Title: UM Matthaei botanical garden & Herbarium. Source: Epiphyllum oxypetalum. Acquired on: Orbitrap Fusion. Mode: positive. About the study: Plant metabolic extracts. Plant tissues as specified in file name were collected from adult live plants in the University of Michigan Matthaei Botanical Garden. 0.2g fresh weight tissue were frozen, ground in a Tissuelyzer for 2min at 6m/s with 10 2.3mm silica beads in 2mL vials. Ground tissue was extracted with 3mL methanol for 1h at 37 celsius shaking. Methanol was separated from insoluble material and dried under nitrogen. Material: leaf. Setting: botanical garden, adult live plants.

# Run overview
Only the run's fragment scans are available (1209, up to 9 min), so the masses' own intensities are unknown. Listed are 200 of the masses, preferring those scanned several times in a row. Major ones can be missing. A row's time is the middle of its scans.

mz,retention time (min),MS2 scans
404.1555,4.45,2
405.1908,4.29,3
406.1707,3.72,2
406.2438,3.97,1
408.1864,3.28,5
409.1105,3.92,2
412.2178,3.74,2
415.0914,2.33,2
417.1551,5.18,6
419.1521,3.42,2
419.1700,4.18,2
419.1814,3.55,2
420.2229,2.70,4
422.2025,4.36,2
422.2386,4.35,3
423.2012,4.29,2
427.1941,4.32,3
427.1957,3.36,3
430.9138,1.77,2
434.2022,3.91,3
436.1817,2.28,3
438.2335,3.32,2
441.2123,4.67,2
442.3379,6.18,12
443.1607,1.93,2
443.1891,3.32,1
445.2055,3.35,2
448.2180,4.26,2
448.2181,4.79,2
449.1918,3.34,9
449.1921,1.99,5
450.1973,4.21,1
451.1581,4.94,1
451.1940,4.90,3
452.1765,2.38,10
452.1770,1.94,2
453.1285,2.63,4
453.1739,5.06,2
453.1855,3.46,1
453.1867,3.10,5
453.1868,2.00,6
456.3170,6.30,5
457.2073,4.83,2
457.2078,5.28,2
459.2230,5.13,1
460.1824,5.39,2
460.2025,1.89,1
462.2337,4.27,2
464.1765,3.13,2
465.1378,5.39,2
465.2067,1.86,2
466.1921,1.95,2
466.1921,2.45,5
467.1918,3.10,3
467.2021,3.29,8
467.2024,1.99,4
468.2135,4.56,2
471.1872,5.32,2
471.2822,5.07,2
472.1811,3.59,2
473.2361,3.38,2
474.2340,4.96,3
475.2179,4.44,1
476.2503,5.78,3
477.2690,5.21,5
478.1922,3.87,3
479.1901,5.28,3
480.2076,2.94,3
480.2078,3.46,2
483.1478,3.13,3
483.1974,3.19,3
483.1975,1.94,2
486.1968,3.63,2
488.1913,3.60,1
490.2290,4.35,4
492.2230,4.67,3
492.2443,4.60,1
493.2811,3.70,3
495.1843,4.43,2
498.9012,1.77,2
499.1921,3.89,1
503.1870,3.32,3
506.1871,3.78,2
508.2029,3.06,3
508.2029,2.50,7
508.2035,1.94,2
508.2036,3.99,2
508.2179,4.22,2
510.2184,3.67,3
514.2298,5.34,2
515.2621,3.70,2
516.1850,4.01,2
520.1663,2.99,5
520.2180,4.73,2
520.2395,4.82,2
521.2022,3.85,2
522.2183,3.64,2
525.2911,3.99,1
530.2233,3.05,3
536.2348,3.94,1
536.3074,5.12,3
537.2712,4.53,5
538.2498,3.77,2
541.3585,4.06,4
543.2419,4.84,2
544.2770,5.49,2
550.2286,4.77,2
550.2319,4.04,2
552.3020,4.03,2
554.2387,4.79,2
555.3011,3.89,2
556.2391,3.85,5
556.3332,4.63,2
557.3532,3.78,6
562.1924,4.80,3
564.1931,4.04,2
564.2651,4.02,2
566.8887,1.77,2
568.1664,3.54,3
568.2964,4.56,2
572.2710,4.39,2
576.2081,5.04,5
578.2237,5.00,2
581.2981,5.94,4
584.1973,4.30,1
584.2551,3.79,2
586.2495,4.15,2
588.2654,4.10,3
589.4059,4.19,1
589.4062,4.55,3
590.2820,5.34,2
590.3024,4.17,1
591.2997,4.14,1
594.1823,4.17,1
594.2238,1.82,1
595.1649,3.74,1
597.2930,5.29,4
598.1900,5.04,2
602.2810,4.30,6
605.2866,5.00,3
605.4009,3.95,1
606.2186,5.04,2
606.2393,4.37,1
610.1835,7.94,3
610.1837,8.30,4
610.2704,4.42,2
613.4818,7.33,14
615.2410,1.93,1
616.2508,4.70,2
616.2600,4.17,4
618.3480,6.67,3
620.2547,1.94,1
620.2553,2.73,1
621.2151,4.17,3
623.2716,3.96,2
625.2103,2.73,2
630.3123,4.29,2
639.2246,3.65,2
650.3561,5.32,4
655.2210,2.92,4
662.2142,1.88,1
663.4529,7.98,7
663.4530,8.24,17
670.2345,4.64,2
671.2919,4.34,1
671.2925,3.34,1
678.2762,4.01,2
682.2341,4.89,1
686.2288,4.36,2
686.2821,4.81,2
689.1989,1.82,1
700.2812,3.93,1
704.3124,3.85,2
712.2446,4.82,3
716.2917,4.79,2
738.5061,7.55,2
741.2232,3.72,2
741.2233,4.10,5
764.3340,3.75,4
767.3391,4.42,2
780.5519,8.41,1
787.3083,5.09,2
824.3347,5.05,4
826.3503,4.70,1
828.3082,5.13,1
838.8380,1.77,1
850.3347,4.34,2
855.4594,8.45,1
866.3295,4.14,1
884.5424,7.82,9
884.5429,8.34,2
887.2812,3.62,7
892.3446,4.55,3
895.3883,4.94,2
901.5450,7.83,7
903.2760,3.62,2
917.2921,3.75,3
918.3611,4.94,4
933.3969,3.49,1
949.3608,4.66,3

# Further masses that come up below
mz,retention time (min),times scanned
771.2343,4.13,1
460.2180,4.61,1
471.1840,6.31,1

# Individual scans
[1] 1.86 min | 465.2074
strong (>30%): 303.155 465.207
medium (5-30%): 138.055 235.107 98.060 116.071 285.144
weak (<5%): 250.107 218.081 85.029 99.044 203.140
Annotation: [M+H]+ of C19H32N2O11; a weak lead is COC1=C(NC(CCC(N)=O)COC2OC(CO)C(O)C(O)C2O)CC(O)(CO)CC1=O or something close to it.
Chance of each structure for C19H32N2O11 [M+H]+: COC1=C(NC(CCC(N)=O)COC2OC(CO)C(O)C(O)C2O)CC(O)(CO)CC1=O: 0.26 | COC1=C(NC(CCC(N)=O)COC2C(CO)OC(O)C(O)C2O)CC(O)(CO)CC1=O: 0.13 | not listed: 0.61
Fragment ions: 98.060 C5H8NO+ | 116.071 C5H10NO2+ | 138.055 C7H8NO2+ | 235.107 C12H15N2O3+ | 250.107 C13H16NO4+ | 285.144 C13H21N2O5+ loss of C6H12O6 | 303.155 C13H23N2O6+ loss of C6H10O5 | 465.207 C19H33N2O11+ (precursor)

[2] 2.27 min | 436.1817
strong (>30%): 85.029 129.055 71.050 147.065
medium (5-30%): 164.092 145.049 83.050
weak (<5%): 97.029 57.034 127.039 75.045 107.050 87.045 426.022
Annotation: [M+NH4]+ of C18H26O11; a weak lead is CC1OC(OCC2OC(Oc3ccc(O)cc3)C(O)C(O)C2O)C(O)C(O)C1O or something close to it. Class: Organooxygen compounds.
Chance of each structure for C18H26O11 [M+NH4]+: CC1OC(OCC2OC(Oc3ccc(O)cc3)C(O)C(O)C2O)C(O)C(O)C1O: 0.21 | not listed: 0.79
Fragment ions: 57.034 C3H5O+ | 71.050 C4H7O+ | 83.050 C5H7O+ | 85.029 C4H5O2+ | 97.029 C5H5O2+ | 129.055 C6H9O3+ | 145.049 C6H9O4+ | 147.065 C6H11O4+ | 164.092 C6H14NO4+

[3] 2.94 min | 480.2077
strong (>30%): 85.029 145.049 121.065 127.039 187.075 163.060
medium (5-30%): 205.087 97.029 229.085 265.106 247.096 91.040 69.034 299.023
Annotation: [M+NH4]+ of C20H30O12; a weak lead is OCC1OC(OCCc2ccc(OC3OC(CO)C(O)C(O)C3O)cc2)C(O)C(O)C1O or something close to it.
Fragment ions: 69.034 C4H5O+ | 85.029 C4H5O2+ | 91.040 C3H7O3+ | 97.029 C5H5O2+ | 121.065 C8H9O+ | 127.039 C6H7O3+ | 145.049 C6H9O4+ | 163.060 C6H11O5+ | 187.075 C12H11O2+ | 205.087 C12H13O3+ | 229.085 C14H13O3+ | 247.096 C14H15O4+

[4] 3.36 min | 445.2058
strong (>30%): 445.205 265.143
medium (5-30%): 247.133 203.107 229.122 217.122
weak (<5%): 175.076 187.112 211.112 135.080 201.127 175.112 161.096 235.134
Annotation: C21H32O10, [M+H]+: CC(C=CC1(O)C2(C)COC1(C)CC(OC1OC(CO)C(O)C(O)C1O)C2)=CC(=O)O or an isomer (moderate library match).
Fragment ions: 135.080 C9H11O+ | 161.096 C11H13O+ | 175.076 C11H11O2+ | 187.112 C13H15O+ | 211.112 C15H15O+ | 217.122 C14H17O2+ | 229.122 C15H17O2+ | 235.134 C14H19O3+ | 247.133 C15H19O3+ loss of C6H14O7 | 265.143 C15H21O4+ loss of C6H12O6 | 445.205 C21H33O10+ (precursor)

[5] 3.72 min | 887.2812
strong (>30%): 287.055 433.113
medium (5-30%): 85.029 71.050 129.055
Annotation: [M+H]+ of C39H50O23; a weak lead is Astrasikokioside I, CC1OC(OCC2OC(Oc3c(-c4ccc(O)cc4)oc4cc(OC5OC(C)C(O)C(O)C5O)cc(O)c4c3=O)C(OC3OC(C)C(O)C(O)C3O)C(O)C2O)C(O)C(O)C1O or something close to it.
Chance of each structure for C39H50O23 [M+H]+: Astrasikokioside I, CC1OC(OCC2OC(Oc3c(-c4ccc(O)cc4)oc4cc(OC5OC(C)C(O)C(O)C5O)cc(O)c4c3=O)C(OC3OC(C)C(O)C(O)C3O)C(O)C2O)C(O)C(O)C1O: 0.27 | Kaempferol 3-isorhamninoside-7-rhamnoside, CC1OC(Oc2cc(O)c3c(=O)c(OC4OC(COC5OC(C)C(OC6OC(C)C(O)C(O)C6O)C(O)C5O)C(O)C(O)C4O)c(-c4ccc(O)cc4)oc3c2)C(O)C(O)C1O: 0.07 | CC1OC(Oc2cc(O)c3c(=O)c(OC4OC(COC5OC(C)C(O)C(O)C5OC5OC(C)C(O)C(O)C5O)C(O)C(O)C4O)c(-c4ccc(O)cc4)oc3c2)C(O)C(O)C1O: 0.04 | not listed: 0.62
Fragment ions: 71.050 C4H7O+ | 85.029 C4H5O2+ | 129.055 C6H9O3+ | 287.055 C15H11O6+ | 433.113 C21H21O10+

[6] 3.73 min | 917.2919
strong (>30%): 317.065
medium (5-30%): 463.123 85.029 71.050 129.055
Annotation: [M+H]+ of C40H52O24; a weak lead is COc1cc(-c2oc3cc(OC4OC(C)C(O)C(O)C4O)cc(O)c3c(=O)c2OC2OC(COC3OC(C)C(O)C(O)C3O)C(O)C(O)C2OC2OC(C)C(O)C(O)C2O)ccc1O or something close to it. Class: Flavonoids.
Fragment ions: 71.050 C4H7O+ | 85.029 C4H5O2+ | 129.055 C6H9O3+ | 317.065 C16H13O7+ | 463.123 C22H23O11+

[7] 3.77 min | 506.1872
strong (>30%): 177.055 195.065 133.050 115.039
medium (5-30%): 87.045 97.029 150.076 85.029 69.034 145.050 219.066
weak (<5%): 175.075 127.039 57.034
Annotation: Likely COc1cc(C=CC(=O)O)ccc1OC1OC(CO)C(O)C(O)C1OC1OCC(O)(CO)C1O or a close isomer (C21H28O13, [M+NH4]+).
Chance of each structure for C21H28O13 [M+NH4]+: COc1cc(C=CC(=O)O)ccc1OC1OC(CO)C(O)C(O)C1OC1OCC(O)(CO)C1O: 0.20 | not listed: 0.80
Fragment ions: 69.034 C4H5O+ | 85.029 C4H5O2+ | 87.045 C4H7O2+ | 97.029 C5H5O2+ | 115.039 C5H7O3+ | 127.039 C6H7O3+ | 133.050 C5H9O4+ | 145.050 C6H9O4+ | 150.076 C5H12NO4+ | 175.075 C11H11O2+ | 177.055 C10H9O3+ | 195.065 C10H11O4+ | 219.066 C12H11O4+

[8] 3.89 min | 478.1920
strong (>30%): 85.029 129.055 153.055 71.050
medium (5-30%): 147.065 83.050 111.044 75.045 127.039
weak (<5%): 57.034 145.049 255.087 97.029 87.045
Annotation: Level 2: C20H28O12 | [M+NH4]+ | COC(=O)c1ccccc1OC1OC(CO)C(O)C(O)C1OC1OC(C)C(O)C(O)C1O Stereochemistry is not determined.
Fragment ions: 57.034 C3H5O+ | 71.050 C4H7O+ | 75.045 C3H7O2+ | 83.050 C5H7O+ | 85.029 C4H5O2+ | 87.045 C4H7O2+ | 97.029 C5H5O2+ | 111.044 C6H7O2+ | 127.039 C6H7O3+ | 129.055 C6H9O3+ | 145.049 C6H9O4+ | 147.065 C6H11O4+ | 153.055 C8H9O3+ | 255.087 C12H15O6+

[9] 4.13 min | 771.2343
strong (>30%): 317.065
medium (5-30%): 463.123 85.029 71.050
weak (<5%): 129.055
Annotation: [M+H]+ of C34H42O20; a weak lead is COc1cc(-c2oc3cc(OC4OC(COC5OC(C)C(O)C(O)C5O)C(O)C(O)C4O)cc(O)c3c(=O)c2OC2OC(C)C(O)C(O)C2O)ccc1O or something close to it.
Fragment ions: 71.050 C4H7O+ | 85.029 C4H5O2+ | 317.065 C16H13O7+ | 463.123 C22H23O11+

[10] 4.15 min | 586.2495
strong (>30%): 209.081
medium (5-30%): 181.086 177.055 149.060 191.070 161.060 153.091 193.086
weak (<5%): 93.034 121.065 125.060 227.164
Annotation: [M+NH4]+ of C27H36O13; a weak lead is Citrusin B, COc1cc(C(O)C(CO)Oc2c(OC)cc(C=CCO)cc2OC)ccc1OC1OC(CO)C(O)C(O)C1O or something close to it.
Chance of each structure for C27H36O13 [M+NH4]+: Citrusin B, COc1cc(C(O)C(CO)Oc2c(OC)cc(C=CCO)cc2OC)ccc1OC1OC(CO)C(O)C(O)C1O: 0.30 | Guaiacylglycerol beta-sinapyl ether 7-O-glucoside, COc1cc(C(OC2OC(CO)C(O)C(O)C2O)C(CO)Oc2c(OC)cc(C=CCO)cc2OC)ccc1O: 0.11 | COc1cc(C(O)C(CO)Oc2c(OC)cc(C=CCOC3OC(CO)C(O)C(O)C3O)cc2OC)ccc1O: 0.03 | not listed: 0.56
Fragment ions: 93.034 C6H5O+ | 149.060 C9H9O2+ | 153.091 C9H13O2+ | 161.060 C10H9O2+ | 177.055 C10H9O3+ | 181.086 C10H13O3+ | 191.070 C11H11O3+ | 193.086 C11H13O3+ | 209.081 C11H13O4+

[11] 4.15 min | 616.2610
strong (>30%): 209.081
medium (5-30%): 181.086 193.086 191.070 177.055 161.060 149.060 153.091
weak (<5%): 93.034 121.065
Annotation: [M+NH4]+ of C28H38O14; a weak lead is COc1cc(C=CCO)cc(OC)c1OC(CO)C(O)c1cc(OC)c(OC2OC(CO)C(O)C(O)C2O)c(OC)c1 or something close to it.
Chance of each structure for C28H38O14 [M+NH4]+: COc1cc(C=CCO)cc(OC)c1OC(CO)C(O)c1cc(OC)c(OC2OC(CO)C(O)C(O)C2O)c(OC)c1: 0.11 | COc1cc(C(O)C(COC2OC(CO)C(O)C(O)C2O)Oc2c(OC)cc(C=CCO)cc2OC)cc(OC)c1O: 0.09 | COc1cc(C(O)C(CO)Oc2c(OC)cc(C=CCOC3OC(CO)C(O)C(O)C3O)cc2OC)cc(OC)c1O: 0.04 | COc1cc(C(O)C(COC2C(O)OC(CO)C(O)C2O)Oc2c(OC)cc(C=CCO)cc2OC)cc(OC)c1O: 0.03 | not listed: 0.73
Fragment ions: 149.060 C9H9O2+ | 153.091 C9H13O2+ | 161.060 C10H9O2+ | 177.055 C10H9O3+ | 181.086 C10H13O3+ | 191.070 C11H11O3+ | 193.086 C11H13O3+ | 209.081 C11H13O4+

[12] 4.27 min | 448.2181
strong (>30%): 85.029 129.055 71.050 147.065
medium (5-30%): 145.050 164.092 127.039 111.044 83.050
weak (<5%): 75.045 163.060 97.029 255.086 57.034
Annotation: [M+NH4]+ of C20H30O10; a weak lead is CC1OC(OC2C(O)C(CO)OC(OCCc3ccccc3)C2O)C(O)C(O)C1O or something close to it. Class: Organooxygen compounds.
Fragment ions: 71.050 C4H7O+ | 75.045 C3H7O2+ | 83.050 C5H7O+ | 85.029 C4H5O2+ | 111.044 C6H7O2+ | 127.039 C6H7O3+ | 129.055 C6H9O3+ | 145.050 C6H9O4+ | 147.065 C6H11O4+ | 163.060 C6H11O5+ | 164.092 C6H14NO4+

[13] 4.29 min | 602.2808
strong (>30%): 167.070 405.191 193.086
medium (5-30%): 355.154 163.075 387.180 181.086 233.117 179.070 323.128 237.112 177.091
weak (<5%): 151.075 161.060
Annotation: [M+NH4]+ of C28H40O13; a weak lead is COc1cc(CC(CO)C(COC2OC(CO)C(O)C(O)C2O)Cc2cc(OC)c(O)c(OC)c2)cc(OC)c1O or something close to it. Class: Lignan glycosides.
Chance of each structure for C28H40O13 [M+NH4]+: COc1cc(CC(CO)C(COC2OC(CO)C(O)C(O)C2O)Cc2cc(OC)c(O)c(OC)c2)cc(OC)c1O: 0.23 | COCC(Cc1cc(OC)c(O)c(OC)c1)C(COC1OC(CO)C(O)C(O)C1O)Cc1cc(O)c(O)c(OC)c1: 0.04 | COc1cc(CC(CO)C(CO)Cc2cc(OC)c(OC3OC(CO)C(O)C(O)C3O)c(OC)c2)cc(OC)c1O: 0.03 | not listed: 0.70
Fragment ions: 151.075 C9H11O2+ | 163.075 C10H11O2+ | 167.070 C9H11O3+ | 177.091 C11H13O2+ | 179.070 C10H11O3+ | 181.086 C10H13O3+ | 193.086 C11H13O3+ | 233.117 C14H17O3+ | 237.112 C13H17O4+ | 323.128 C20H19O4+ | 405.191 C22H29O7+ loss of C6H15NO6

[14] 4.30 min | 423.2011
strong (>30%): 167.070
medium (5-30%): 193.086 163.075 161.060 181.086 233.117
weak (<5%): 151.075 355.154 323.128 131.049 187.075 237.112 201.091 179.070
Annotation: Tentatively 5,5'-Dimethoxysecoisolariciresinol, COc1cc(CC(CO)C(CO)Cc2cc(OC)c(O)c(OC)c2)cc(OC)c1O (C22H30O8, [M+H]+).
Chance of each structure for C22H30O8 [M+H]+: 5,5'-Dimethoxysecoisolariciresinol, COc1cc(CC(CO)C(CO)Cc2cc(OC)c(O)c(OC)c2)cc(OC)c1O: 0.56 | COc1cc(CC(O)C(O)CC(O)CCc2cc(OC)c(O)c(OC)c2)ccc1O: 0.04 | not listed: 0.40
Fragment ions: 151.075 C9H11O2+ | 161.060 C10H9O2+ | 163.075 C10H11O2+ | 167.070 C9H11O3+ | 181.086 C10H13O3+ | 193.086 C11H13O3+ | 233.117 C14H17O3+ loss of C8H14O5

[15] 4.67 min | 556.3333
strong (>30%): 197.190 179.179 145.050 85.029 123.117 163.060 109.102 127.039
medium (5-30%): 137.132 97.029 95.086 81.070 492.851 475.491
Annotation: [M+NH4]+ of C25H46O12; a weak lead is CC(CCC1C(C)CC(OC2OC(CO)C(O)C(O)C2O)CC1(C)C)OC1OC(CO)C(O)C(O)C1O or something close to it.
Fragment ions: 81.070 C6H9+ | 85.029 C4H5O2+ | 95.086 C7H11+ | 97.029 C5H5O2+ | 109.102 C8H13+ | 123.117 C9H15+ | 127.039 C6H7O3+ | 137.132 C10H17+ | 145.050 C6H9O4+ | 163.060 C6H11O5+ | 179.179 C13H23+ | 197.190 C13H25O+

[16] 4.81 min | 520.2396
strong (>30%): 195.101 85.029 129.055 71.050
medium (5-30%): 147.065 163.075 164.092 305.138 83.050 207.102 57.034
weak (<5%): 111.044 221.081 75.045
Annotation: [M+NH4]+ of C23H34O12; a weak lead is C=CCc1cc(OC)c(OC2OC(COC3OC(C)C(O)C(O)C3O)C(O)C(O)C2O)c(OC)c1 or something close to it.
Chance of each structure for C23H34O12 [M+NH4]+: C=CCc1cc(OC)c(OC2OC(COC3OC(C)C(O)C(O)C3O)C(O)C(O)C2O)c(OC)c1: 0.38 | not listed: 0.62
Fragment ions: 57.034 C3H5O+ | 71.050 C4H7O+ | 75.045 C3H7O2+ | 83.050 C5H7O+ | 85.029 C4H5O2+ | 111.044 C6H7O2+ | 129.055 C6H9O3+ | 147.065 C6H11O4+ | 163.075 C10H11O2+ | 164.092 C6H14NO4+ | 195.101 C11H15O3+ | 207.102 C12H15O3+ | 221.081 C12H13O4+

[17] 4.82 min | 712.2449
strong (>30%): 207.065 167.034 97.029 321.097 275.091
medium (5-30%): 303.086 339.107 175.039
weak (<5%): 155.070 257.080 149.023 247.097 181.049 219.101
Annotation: [M+NH4]+ of C32H38O17; a weak lead is COc1cc(C=CC(=O)OC2C(O)C(CO)OC2(CO)OC2OC(COC(=O)C=Cc3ccc(O)cc3)C(O)C(O)C2O)cc(OC)c1O or something close to it.
Fragment ions: 97.029 C5H5O2+ | 149.023 C8H5O3+ | 155.070 C8H11O3+ | 167.034 C8H7O4+ | 175.039 C10H7O3+ | 207.065 C11H11O4+ | 257.080 C15H13O4+ | 275.091 C15H15O5+ | 303.086 C16H15O6+ | 321.097 C16H17O7+ | 339.107 C16H19O8+

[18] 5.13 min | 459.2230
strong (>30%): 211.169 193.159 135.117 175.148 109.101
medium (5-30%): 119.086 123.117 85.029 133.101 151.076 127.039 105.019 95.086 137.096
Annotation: [M+H]+ of C22H34O10; a weak lead is CC1=CC(=O)CC(C)(C)C1CCC(C)OC1OC(COC(=O)CC(=O)O)C(O)C(O)C1O or something close to it.
Fragment ions: 85.029 C4H5O2+ | 95.086 C7H11+ | 105.019 C3H5O4+ | 109.101 C8H13+ | 119.086 C9H11+ | 123.117 C9H15+ | 127.039 C6H7O3+ | 133.101 C10H13+ | 135.117 C10H15+ | 137.096 C9H13O+ | 151.076 C9H11O2+ | 175.148 C13H19+ | 193.159 C13H21O+ | 211.169 C13H23O2+

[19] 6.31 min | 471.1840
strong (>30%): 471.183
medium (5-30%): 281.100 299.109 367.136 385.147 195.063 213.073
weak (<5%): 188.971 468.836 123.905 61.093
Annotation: [M+Na]+ of C20H32O11, probably CC(O)CC(=O)OC(C)CC(=O)OC(C)CC(=O)OC(C)CC(=O)OC(C)CC(=O)O.
Chance of each structure for C20H32O11 [M+Na]+: CC(O)CC(=O)OC(C)CC(=O)OC(C)CC(=O)OC(C)CC(=O)OC(C)CC(=O)O: 0.78 | not listed: 0.22
Fragment ions: 195.063 C8H12NaO4+ | 213.073 C8H14NaO5+ | 281.100 C12H18NaO6+ loss of C8H14O5 | 299.109 C12H20NaO7+ loss of C8H12O4 | 367.136 C16H24NaO8+ loss of C4H8O3 | 385.147 C16H26NaO9+ loss of C4H6O2 | 471.183 C20H32NaO11+ (precursor)

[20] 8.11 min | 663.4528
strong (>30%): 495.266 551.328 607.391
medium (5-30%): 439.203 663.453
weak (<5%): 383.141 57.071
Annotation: Tris(2,4-di-tert-butylphenyl)phosphate, C42H63O4P, [M+H]+, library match (level 2). SMILES CC(C)(C)c1ccc(OP(=O)(Oc2ccc(C(C)(C)C)cc2C(C)(C)C)Oc2ccc(C(C)(C)C)cc2C(C)(C)C)c(C(C)(C)C)c1.
Fragment ions: 383.141 C22H24O4P+ | 439.203 C26H32O4P+ | 495.266 C30H40O4P+ loss of C12H24 | 551.328 C34H48O4P+ loss of C8H16 | 607.391 C38H56O4P+ loss of C4H8 | 663.453 C42H64O4P+ (precursor)

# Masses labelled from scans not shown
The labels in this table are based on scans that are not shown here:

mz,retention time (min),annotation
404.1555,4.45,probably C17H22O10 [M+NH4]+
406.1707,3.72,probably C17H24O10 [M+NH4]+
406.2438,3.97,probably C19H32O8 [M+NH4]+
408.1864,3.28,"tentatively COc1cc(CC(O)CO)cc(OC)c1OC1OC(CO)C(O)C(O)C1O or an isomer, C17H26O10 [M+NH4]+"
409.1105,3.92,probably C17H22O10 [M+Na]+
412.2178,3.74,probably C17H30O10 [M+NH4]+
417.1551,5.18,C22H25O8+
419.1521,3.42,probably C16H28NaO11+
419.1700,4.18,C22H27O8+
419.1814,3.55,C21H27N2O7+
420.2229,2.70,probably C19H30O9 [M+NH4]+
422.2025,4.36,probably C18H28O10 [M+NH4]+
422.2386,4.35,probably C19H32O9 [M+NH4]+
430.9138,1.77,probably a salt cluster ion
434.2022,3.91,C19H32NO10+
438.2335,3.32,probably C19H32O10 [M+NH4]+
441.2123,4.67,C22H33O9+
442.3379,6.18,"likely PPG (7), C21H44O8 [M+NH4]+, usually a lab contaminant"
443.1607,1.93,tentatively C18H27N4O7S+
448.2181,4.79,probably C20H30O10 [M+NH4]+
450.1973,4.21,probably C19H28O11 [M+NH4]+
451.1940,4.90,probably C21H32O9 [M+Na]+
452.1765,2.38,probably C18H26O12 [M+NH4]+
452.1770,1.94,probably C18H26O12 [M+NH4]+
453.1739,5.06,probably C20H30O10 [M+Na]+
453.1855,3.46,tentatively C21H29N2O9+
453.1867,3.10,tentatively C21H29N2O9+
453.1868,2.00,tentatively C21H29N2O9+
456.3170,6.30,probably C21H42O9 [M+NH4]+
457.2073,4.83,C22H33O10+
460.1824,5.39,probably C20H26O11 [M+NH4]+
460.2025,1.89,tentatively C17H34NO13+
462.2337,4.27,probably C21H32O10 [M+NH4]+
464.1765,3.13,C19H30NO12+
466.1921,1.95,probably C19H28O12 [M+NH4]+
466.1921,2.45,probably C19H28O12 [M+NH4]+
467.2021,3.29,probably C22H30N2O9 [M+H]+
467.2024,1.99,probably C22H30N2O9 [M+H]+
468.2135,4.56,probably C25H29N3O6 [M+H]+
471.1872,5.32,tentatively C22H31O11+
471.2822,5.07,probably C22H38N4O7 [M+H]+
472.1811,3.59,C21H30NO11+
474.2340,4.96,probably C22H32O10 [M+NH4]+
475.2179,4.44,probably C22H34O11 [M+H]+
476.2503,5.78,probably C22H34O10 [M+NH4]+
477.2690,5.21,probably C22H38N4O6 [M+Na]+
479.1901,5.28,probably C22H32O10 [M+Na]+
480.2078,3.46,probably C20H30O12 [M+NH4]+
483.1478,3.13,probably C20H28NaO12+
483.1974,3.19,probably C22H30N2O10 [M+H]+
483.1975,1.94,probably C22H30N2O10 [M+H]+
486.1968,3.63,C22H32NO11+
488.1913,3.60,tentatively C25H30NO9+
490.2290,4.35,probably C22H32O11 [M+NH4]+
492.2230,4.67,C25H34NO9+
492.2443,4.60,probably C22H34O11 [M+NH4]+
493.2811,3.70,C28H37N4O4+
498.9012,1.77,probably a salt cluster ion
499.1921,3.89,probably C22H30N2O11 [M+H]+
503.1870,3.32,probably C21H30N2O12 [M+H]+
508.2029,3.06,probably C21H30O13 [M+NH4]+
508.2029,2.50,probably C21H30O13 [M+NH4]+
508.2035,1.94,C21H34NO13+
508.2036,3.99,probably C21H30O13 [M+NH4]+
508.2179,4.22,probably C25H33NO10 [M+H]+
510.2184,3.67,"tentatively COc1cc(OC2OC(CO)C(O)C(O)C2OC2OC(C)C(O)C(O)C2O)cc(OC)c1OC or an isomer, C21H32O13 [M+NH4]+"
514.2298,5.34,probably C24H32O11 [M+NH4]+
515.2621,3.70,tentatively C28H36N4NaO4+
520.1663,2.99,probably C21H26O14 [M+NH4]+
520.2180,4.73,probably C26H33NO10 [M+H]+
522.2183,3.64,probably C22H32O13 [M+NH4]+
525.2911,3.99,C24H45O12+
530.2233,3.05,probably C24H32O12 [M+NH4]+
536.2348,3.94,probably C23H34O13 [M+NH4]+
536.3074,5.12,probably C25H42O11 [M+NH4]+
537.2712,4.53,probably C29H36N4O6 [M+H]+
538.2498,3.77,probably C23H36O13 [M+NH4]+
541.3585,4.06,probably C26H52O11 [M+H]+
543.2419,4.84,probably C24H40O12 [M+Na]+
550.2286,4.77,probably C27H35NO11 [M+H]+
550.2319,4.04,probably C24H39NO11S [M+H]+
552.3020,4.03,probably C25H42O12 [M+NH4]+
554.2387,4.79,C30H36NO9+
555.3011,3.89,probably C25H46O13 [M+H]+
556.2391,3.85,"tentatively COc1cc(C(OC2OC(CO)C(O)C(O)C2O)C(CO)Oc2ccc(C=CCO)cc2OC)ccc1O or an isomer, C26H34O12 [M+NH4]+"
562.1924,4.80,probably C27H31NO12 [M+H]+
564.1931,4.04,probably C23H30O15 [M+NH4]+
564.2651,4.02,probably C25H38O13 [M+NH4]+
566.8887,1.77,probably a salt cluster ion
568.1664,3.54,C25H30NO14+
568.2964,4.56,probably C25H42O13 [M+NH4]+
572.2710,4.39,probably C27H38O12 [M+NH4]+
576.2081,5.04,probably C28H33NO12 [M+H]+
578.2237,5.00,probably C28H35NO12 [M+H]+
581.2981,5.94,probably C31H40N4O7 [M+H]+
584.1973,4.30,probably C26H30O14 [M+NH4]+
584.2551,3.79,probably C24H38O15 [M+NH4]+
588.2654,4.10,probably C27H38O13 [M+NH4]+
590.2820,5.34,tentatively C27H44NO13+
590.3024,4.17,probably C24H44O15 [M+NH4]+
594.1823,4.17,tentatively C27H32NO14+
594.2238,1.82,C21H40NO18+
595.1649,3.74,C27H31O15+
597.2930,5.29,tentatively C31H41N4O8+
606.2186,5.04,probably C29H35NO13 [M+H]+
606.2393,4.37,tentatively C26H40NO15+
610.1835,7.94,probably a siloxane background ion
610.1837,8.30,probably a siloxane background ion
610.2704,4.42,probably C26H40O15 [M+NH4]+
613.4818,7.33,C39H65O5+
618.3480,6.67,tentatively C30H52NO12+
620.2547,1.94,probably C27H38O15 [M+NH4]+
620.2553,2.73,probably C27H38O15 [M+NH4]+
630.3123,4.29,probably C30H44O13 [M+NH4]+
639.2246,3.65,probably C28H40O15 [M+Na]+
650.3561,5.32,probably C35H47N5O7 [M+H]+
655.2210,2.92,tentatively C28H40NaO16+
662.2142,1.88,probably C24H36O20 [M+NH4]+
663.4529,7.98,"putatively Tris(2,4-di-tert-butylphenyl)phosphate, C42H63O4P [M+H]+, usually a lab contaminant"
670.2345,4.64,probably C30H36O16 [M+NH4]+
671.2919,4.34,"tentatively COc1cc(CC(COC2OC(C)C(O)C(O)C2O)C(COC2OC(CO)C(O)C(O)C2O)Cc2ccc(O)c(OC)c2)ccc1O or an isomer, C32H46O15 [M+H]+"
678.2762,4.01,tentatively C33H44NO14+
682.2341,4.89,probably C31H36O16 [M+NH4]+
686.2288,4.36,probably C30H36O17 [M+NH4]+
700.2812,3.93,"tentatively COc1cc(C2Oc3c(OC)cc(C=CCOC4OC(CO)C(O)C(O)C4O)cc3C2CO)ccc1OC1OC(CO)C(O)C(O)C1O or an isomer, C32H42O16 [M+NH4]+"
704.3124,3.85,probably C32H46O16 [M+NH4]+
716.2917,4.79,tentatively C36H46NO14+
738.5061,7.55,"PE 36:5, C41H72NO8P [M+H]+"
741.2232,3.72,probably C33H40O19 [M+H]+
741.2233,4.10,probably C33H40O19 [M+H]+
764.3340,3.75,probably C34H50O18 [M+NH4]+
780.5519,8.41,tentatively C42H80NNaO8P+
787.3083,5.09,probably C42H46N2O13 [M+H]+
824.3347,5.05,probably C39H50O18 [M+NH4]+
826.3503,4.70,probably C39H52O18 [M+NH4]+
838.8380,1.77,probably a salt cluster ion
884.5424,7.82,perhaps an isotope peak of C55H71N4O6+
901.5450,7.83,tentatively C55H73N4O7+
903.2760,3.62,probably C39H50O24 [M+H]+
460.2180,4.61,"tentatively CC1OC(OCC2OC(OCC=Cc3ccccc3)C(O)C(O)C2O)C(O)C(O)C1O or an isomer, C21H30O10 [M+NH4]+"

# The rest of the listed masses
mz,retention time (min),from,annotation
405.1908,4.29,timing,"probably [M+H-H2O]+ of the molecule that gives 423.2012 (tentatively 5,5'-Dimethoxysecoisolariciresinol)"
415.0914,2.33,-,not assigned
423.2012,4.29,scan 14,"tentatively 5,5'-Dimethoxysecoisolariciresinol, C22H30O8 [M+H]+"
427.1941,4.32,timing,probably [M+Na]+ of the molecule that gives 422.2386 (C19H32O9)
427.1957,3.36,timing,probably [M+H-H2O]+ of the molecule that gives 445.2055 (C21H32O10)
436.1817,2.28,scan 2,"tentatively CC1OC(OCC2OC(Oc3ccc(O)cc3)C(O)C(O)C2O)C(O)C(O)C1O or an isomer, C18H26O11 [M+NH4]+"
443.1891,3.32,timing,probably [M+Na]+ of the molecule that gives 438.2335 (C19H32O10)
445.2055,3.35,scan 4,"tentatively CC(C=CC1(O)C2(C)COC1(C)CC(OC1OC(CO)C(O)C(O)C1O)C2)=CC(=O)O or an isomer, C21H32O10 [M+H]+"
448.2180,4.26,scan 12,"tentatively CC1OC(OC2C(O)C(CO)OC(OCCc3ccccc3)C2O)C(O)C(O)C1O or an isomer, C20H30O10 [M+NH4]+"
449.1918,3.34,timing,probably [M+H-H2O]+ of the molecule that gives 467.2021 (C22H30N2O9)
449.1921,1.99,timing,probably [M+H-H2O]+ of the molecule that gives 467.2024 (C22H30N2O9)
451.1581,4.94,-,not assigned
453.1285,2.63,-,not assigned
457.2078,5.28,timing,probably [M+H]+ of the molecule that gives 479.1901 (C22H32O10)
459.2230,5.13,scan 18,"tentatively CC1=CC(=O)CC(C)(C)C1CCC(C)OC1OC(COC(=O)CC(=O)O)C(O)C(O)C1O or an isomer, C22H34O10 [M+H]+"
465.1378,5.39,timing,probably [M+Na]+ of the molecule that gives 460.1824 (C20H26O11)
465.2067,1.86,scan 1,"tentatively COC1=C(NC(CCC(N)=O)COC2OC(CO)C(O)C(O)C2O)CC(O)(CO)CC1=O or an isomer, C19H32N2O11 [M+H]+"
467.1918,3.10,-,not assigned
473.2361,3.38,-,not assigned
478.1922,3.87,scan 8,"putatively COC(=O)c1ccccc1OC1OC(CO)C(O)C(O)C1OC1OC(C)C(O)C(O)C1O or an isomer, C20H28O12 [M+NH4]+"
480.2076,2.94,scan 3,"tentatively OCC1OC(OCCc2ccc(OC3OC(CO)C(O)C(O)C3O)cc2)C(O)C(O)C1O or an isomer, C20H30O12 [M+NH4]+"
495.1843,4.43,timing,probably [M+Na]+ of the molecule that gives 490.2290 (C22H32O11)
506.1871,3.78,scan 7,"likely COc1cc(C=CC(=O)O)ccc1OC1OC(CO)C(O)C(O)C1OC1OCC(O)(CO)C1O or an isomer, C21H28O13 [M+NH4]+"
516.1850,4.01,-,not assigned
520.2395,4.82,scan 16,"tentatively C=CCc1cc(OC)c(OC2OC(COC3OC(C)C(O)C(O)C3O)C(O)C(O)C2O)c(OC)c1 or an isomer, C23H34O12 [M+NH4]+"
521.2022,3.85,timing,probably [M+H-H2O]+ of the molecule that gives 556.2391 (C26H34O12)
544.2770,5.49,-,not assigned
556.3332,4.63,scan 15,"tentatively CC(CCC1C(C)CC(OC2OC(CO)C(O)C(O)C2O)CC1(C)C)OC1OC(CO)C(O)C(O)C1O or an isomer, C25H46O12 [M+NH4]+"
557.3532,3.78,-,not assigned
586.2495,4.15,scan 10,"tentatively Citrusin B or an isomer, C27H36O13 [M+NH4]+"
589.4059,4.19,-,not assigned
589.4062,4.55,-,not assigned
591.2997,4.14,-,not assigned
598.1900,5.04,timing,probably [M+Na]+ of the molecule that gives 576.2081 (C28H33NO12)
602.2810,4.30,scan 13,"tentatively COc1cc(CC(CO)C(COC2OC(CO)C(O)C(O)C2O)Cc2cc(OC)c(O)c(OC)c2)cc(OC)c1O or an isomer, C28H40O13 [M+NH4]+"
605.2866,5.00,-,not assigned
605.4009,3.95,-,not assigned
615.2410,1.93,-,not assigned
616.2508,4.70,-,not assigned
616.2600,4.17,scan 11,"tentatively COc1cc(C=CCO)cc(OC)c1OC(CO)C(O)c1cc(OC)c(OC2OC(CO)C(O)C(O)C2O)c(OC)c1 or an isomer, C28H38O14 [M+NH4]+"
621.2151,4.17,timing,probably [M+Na]+ of the molecule that gives 616.2600 (C28H38O14)
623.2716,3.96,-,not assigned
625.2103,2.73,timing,probably [M+Na]+ of the molecule that gives 620.2553 (C27H38O15)
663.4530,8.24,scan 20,"putatively Tris(2,4-di-tert-butylphenyl)phosphate, C42H63O4P [M+H]+, usually a lab contaminant"
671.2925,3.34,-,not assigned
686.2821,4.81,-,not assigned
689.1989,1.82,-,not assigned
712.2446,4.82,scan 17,"tentatively COc1cc(C=CC(=O)OC2C(O)C(CO)OC2(CO)OC2OC(COC(=O)C=Cc3ccc(O)cc3)C(O)C(O)C2O)cc(OC)c1O or an isomer, C32H38O17 [M+NH4]+"
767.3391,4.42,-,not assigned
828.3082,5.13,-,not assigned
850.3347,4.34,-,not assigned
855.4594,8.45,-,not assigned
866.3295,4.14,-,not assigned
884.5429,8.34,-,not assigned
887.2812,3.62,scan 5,"tentatively Astrasikokioside I or an isomer, C39H50O23 [M+H]+"
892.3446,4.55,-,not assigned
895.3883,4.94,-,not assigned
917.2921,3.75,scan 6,"tentatively COc1cc(-c2oc3cc(OC4OC(C)C(O)C(O)C4O)cc(O)c3c(=O)c2OC2OC(COC3OC(C)C(O)C(O)C3O)C(O)C(O)C2OC2OC(C)C(O)C(O)C2O)ccc1O or an isomer, C40H52O24 [M+H]+"
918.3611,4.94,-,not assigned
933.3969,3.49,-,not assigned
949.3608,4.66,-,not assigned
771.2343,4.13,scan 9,"tentatively COc1cc(-c2oc3cc(OC4OC(COC5OC(C)C(O)C(O)C5O)C(O)C(O)C4O)cc(O)c3c(=O)c2OC2OC(C)C(O)C(O)C2O)ccc1O or an isomer, C34H42O20 [M+H]+"
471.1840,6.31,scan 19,"likely CC(O)CC(=O)OC(C)CC(=O)OC(C)CC(=O)OC(C)CC(=O)OC(C)CC(=O)O, C20H32O11 [M+Na]+"

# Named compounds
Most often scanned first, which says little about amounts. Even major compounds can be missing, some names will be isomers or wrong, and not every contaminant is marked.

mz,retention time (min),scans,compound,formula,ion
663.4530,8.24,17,"putatively Tris(2,4-di-tert-butylphenyl)phosphate, usually a lab contaminant",C42H63O4P,[M+H]+
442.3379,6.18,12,"likely PPG (7), usually a lab contaminant",C21H44O8,[M+NH4]+
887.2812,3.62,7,tentatively Astrasikokioside I or an isomer,C39H50O23,[M+H]+
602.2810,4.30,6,tentatively COc1cc(CC(CO)C(COC2OC(CO)C(O)C(O)C2O)Cc2cc(OC)c(O)c(OC)c2)cc(OC)c1O or an isomer,C28H40O13,[M+NH4]+
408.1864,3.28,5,tentatively COc1cc(CC(O)CO)cc(OC)c1OC1OC(CO)C(O)C(O)C1O or an isomer,C17H26O10,[M+NH4]+
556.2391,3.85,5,tentatively COc1cc(C(OC2OC(CO)C(O)C(O)C2O)C(CO)Oc2ccc(C=CCO)cc2OC)ccc1O or an isomer,C26H34O12,[M+NH4]+
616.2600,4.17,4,tentatively COc1cc(C=CCO)cc(OC)c1OC(CO)C(O)c1cc(OC)c(OC2OC(CO)C(O)C(O)C2O)c(OC)c1 or an isomer,C28H38O14,[M+NH4]+
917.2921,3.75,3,tentatively COc1cc(-c2oc3cc(OC4OC(C)C(O)C(O)C4O)cc(O)c3c(=O)c2OC2OC(COC3OC(C)C(O)C(O)C3O)C(O)C(O)C2OC2OC(C)C(O)C(O)C2O)ccc1O or an isomer,C40H52O24,[M+H]+
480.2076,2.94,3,tentatively OCC1OC(OCCc2ccc(OC3OC(CO)C(O)C(O)C3O)cc2)C(O)C(O)C1O or an isomer,C20H30O12,[M+NH4]+
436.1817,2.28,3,tentatively CC1OC(OCC2OC(Oc3ccc(O)cc3)C(O)C(O)C2O)C(O)C(O)C1O or an isomer,C18H26O11,[M+NH4]+
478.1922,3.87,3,putatively COC(=O)c1ccccc1OC1OC(CO)C(O)C(O)C1OC1OC(C)C(O)C(O)C1O or an isomer,C20H28O12,[M+NH4]+
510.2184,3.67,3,tentatively COc1cc(OC2OC(CO)C(O)C(O)C2OC2OC(C)C(O)C(O)C2O)cc(OC)c1OC or an isomer,C21H32O13,[M+NH4]+
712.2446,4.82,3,tentatively COc1cc(C=CC(=O)OC2C(O)C(CO)OC2(CO)OC2OC(COC(=O)C=Cc3ccc(O)cc3)C(O)C(O)C2O)cc(OC)c1O or an isomer,C32H38O17,[M+NH4]+
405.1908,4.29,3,"tentatively 5,5'-Dimethoxysecoisolariciresinol",C22H30O8,probably [M+H-H2O]+
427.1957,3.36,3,tentatively CC(C=CC1(O)C2(C)COC1(C)CC(OC1OC(CO)C(O)C(O)C1O)C2)=CC(=O)O or an isomer,C21H32O10,probably [M+H-H2O]+
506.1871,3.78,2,likely COc1cc(C=CC(=O)O)ccc1OC1OC(CO)C(O)C(O)C1OC1OCC(O)(CO)C1O or an isomer,C21H28O13,[M+NH4]+
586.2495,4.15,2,tentatively Citrusin B or an isomer,C27H36O13,[M+NH4]+
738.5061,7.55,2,PE 36:5,C41H72NO8P,[M+H]+
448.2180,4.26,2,tentatively CC1OC(OC2C(O)C(CO)OC(OCCc3ccccc3)C2O)C(O)C(O)C1O or an isomer,C20H30O10,[M+NH4]+
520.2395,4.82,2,tentatively C=CCc1cc(OC)c(OC2OC(COC3OC(C)C(O)C(O)C3O)C(O)C(O)C2O)c(OC)c1 or an isomer,C23H34O12,[M+NH4]+
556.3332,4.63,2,tentatively CC(CCC1C(C)CC(OC2OC(CO)C(O)C(O)C2O)CC1(C)C)OC1OC(CO)C(O)C(O)C1O or an isomer,C25H46O12,[M+NH4]+
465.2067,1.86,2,tentatively COC1=C(NC(CCC(N)=O)COC2OC(CO)C(O)C(O)C2O)CC(O)(CO)CC1=O or an isomer,C19H32N2O11,[M+H]+
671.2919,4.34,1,tentatively COc1cc(CC(COC2OC(C)C(O)C(O)C2O)C(COC2OC(CO)C(O)C(O)C2O)Cc2ccc(O)c(OC)c2)ccc1O or an isomer,C32H46O15,[M+H]+
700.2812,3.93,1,tentatively COc1cc(C2Oc3c(OC)cc(C=CCOC4OC(CO)C(O)C(O)C4O)cc3C2CO)ccc1OC1OC(CO)C(O)C(O)C1O or an isomer,C32H42O16,[M+NH4]+
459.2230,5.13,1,tentatively CC1=CC(=O)CC(C)(C)C1CCC(C)OC1OC(COC(=O)CC(=O)O)C(O)C(O)C1O or an isomer,C22H34O10,[M+H]+
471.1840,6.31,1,likely CC(O)CC(=O)OC(C)CC(=O)OC(C)CC(=O)OC(C)CC(=O)OC(C)CC(=O)O,C20H32O11,[M+Na]+
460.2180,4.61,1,tentatively CC1OC(OCC2OC(OCC=Cc3ccccc3)C(O)C(O)C2O)C(O)C(O)C1O or an isomer,C21H30O10,[M+NH4]+
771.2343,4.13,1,tentatively COc1cc(-c2oc3cc(OC4OC(COC5OC(C)C(O)C(O)C5O)C(O)C(O)C4O)cc(O)c3c(=O)c2OC2OC(C)C(O)C(O)C2O)ccc1O or an isomer,C34H42O20,[M+H]+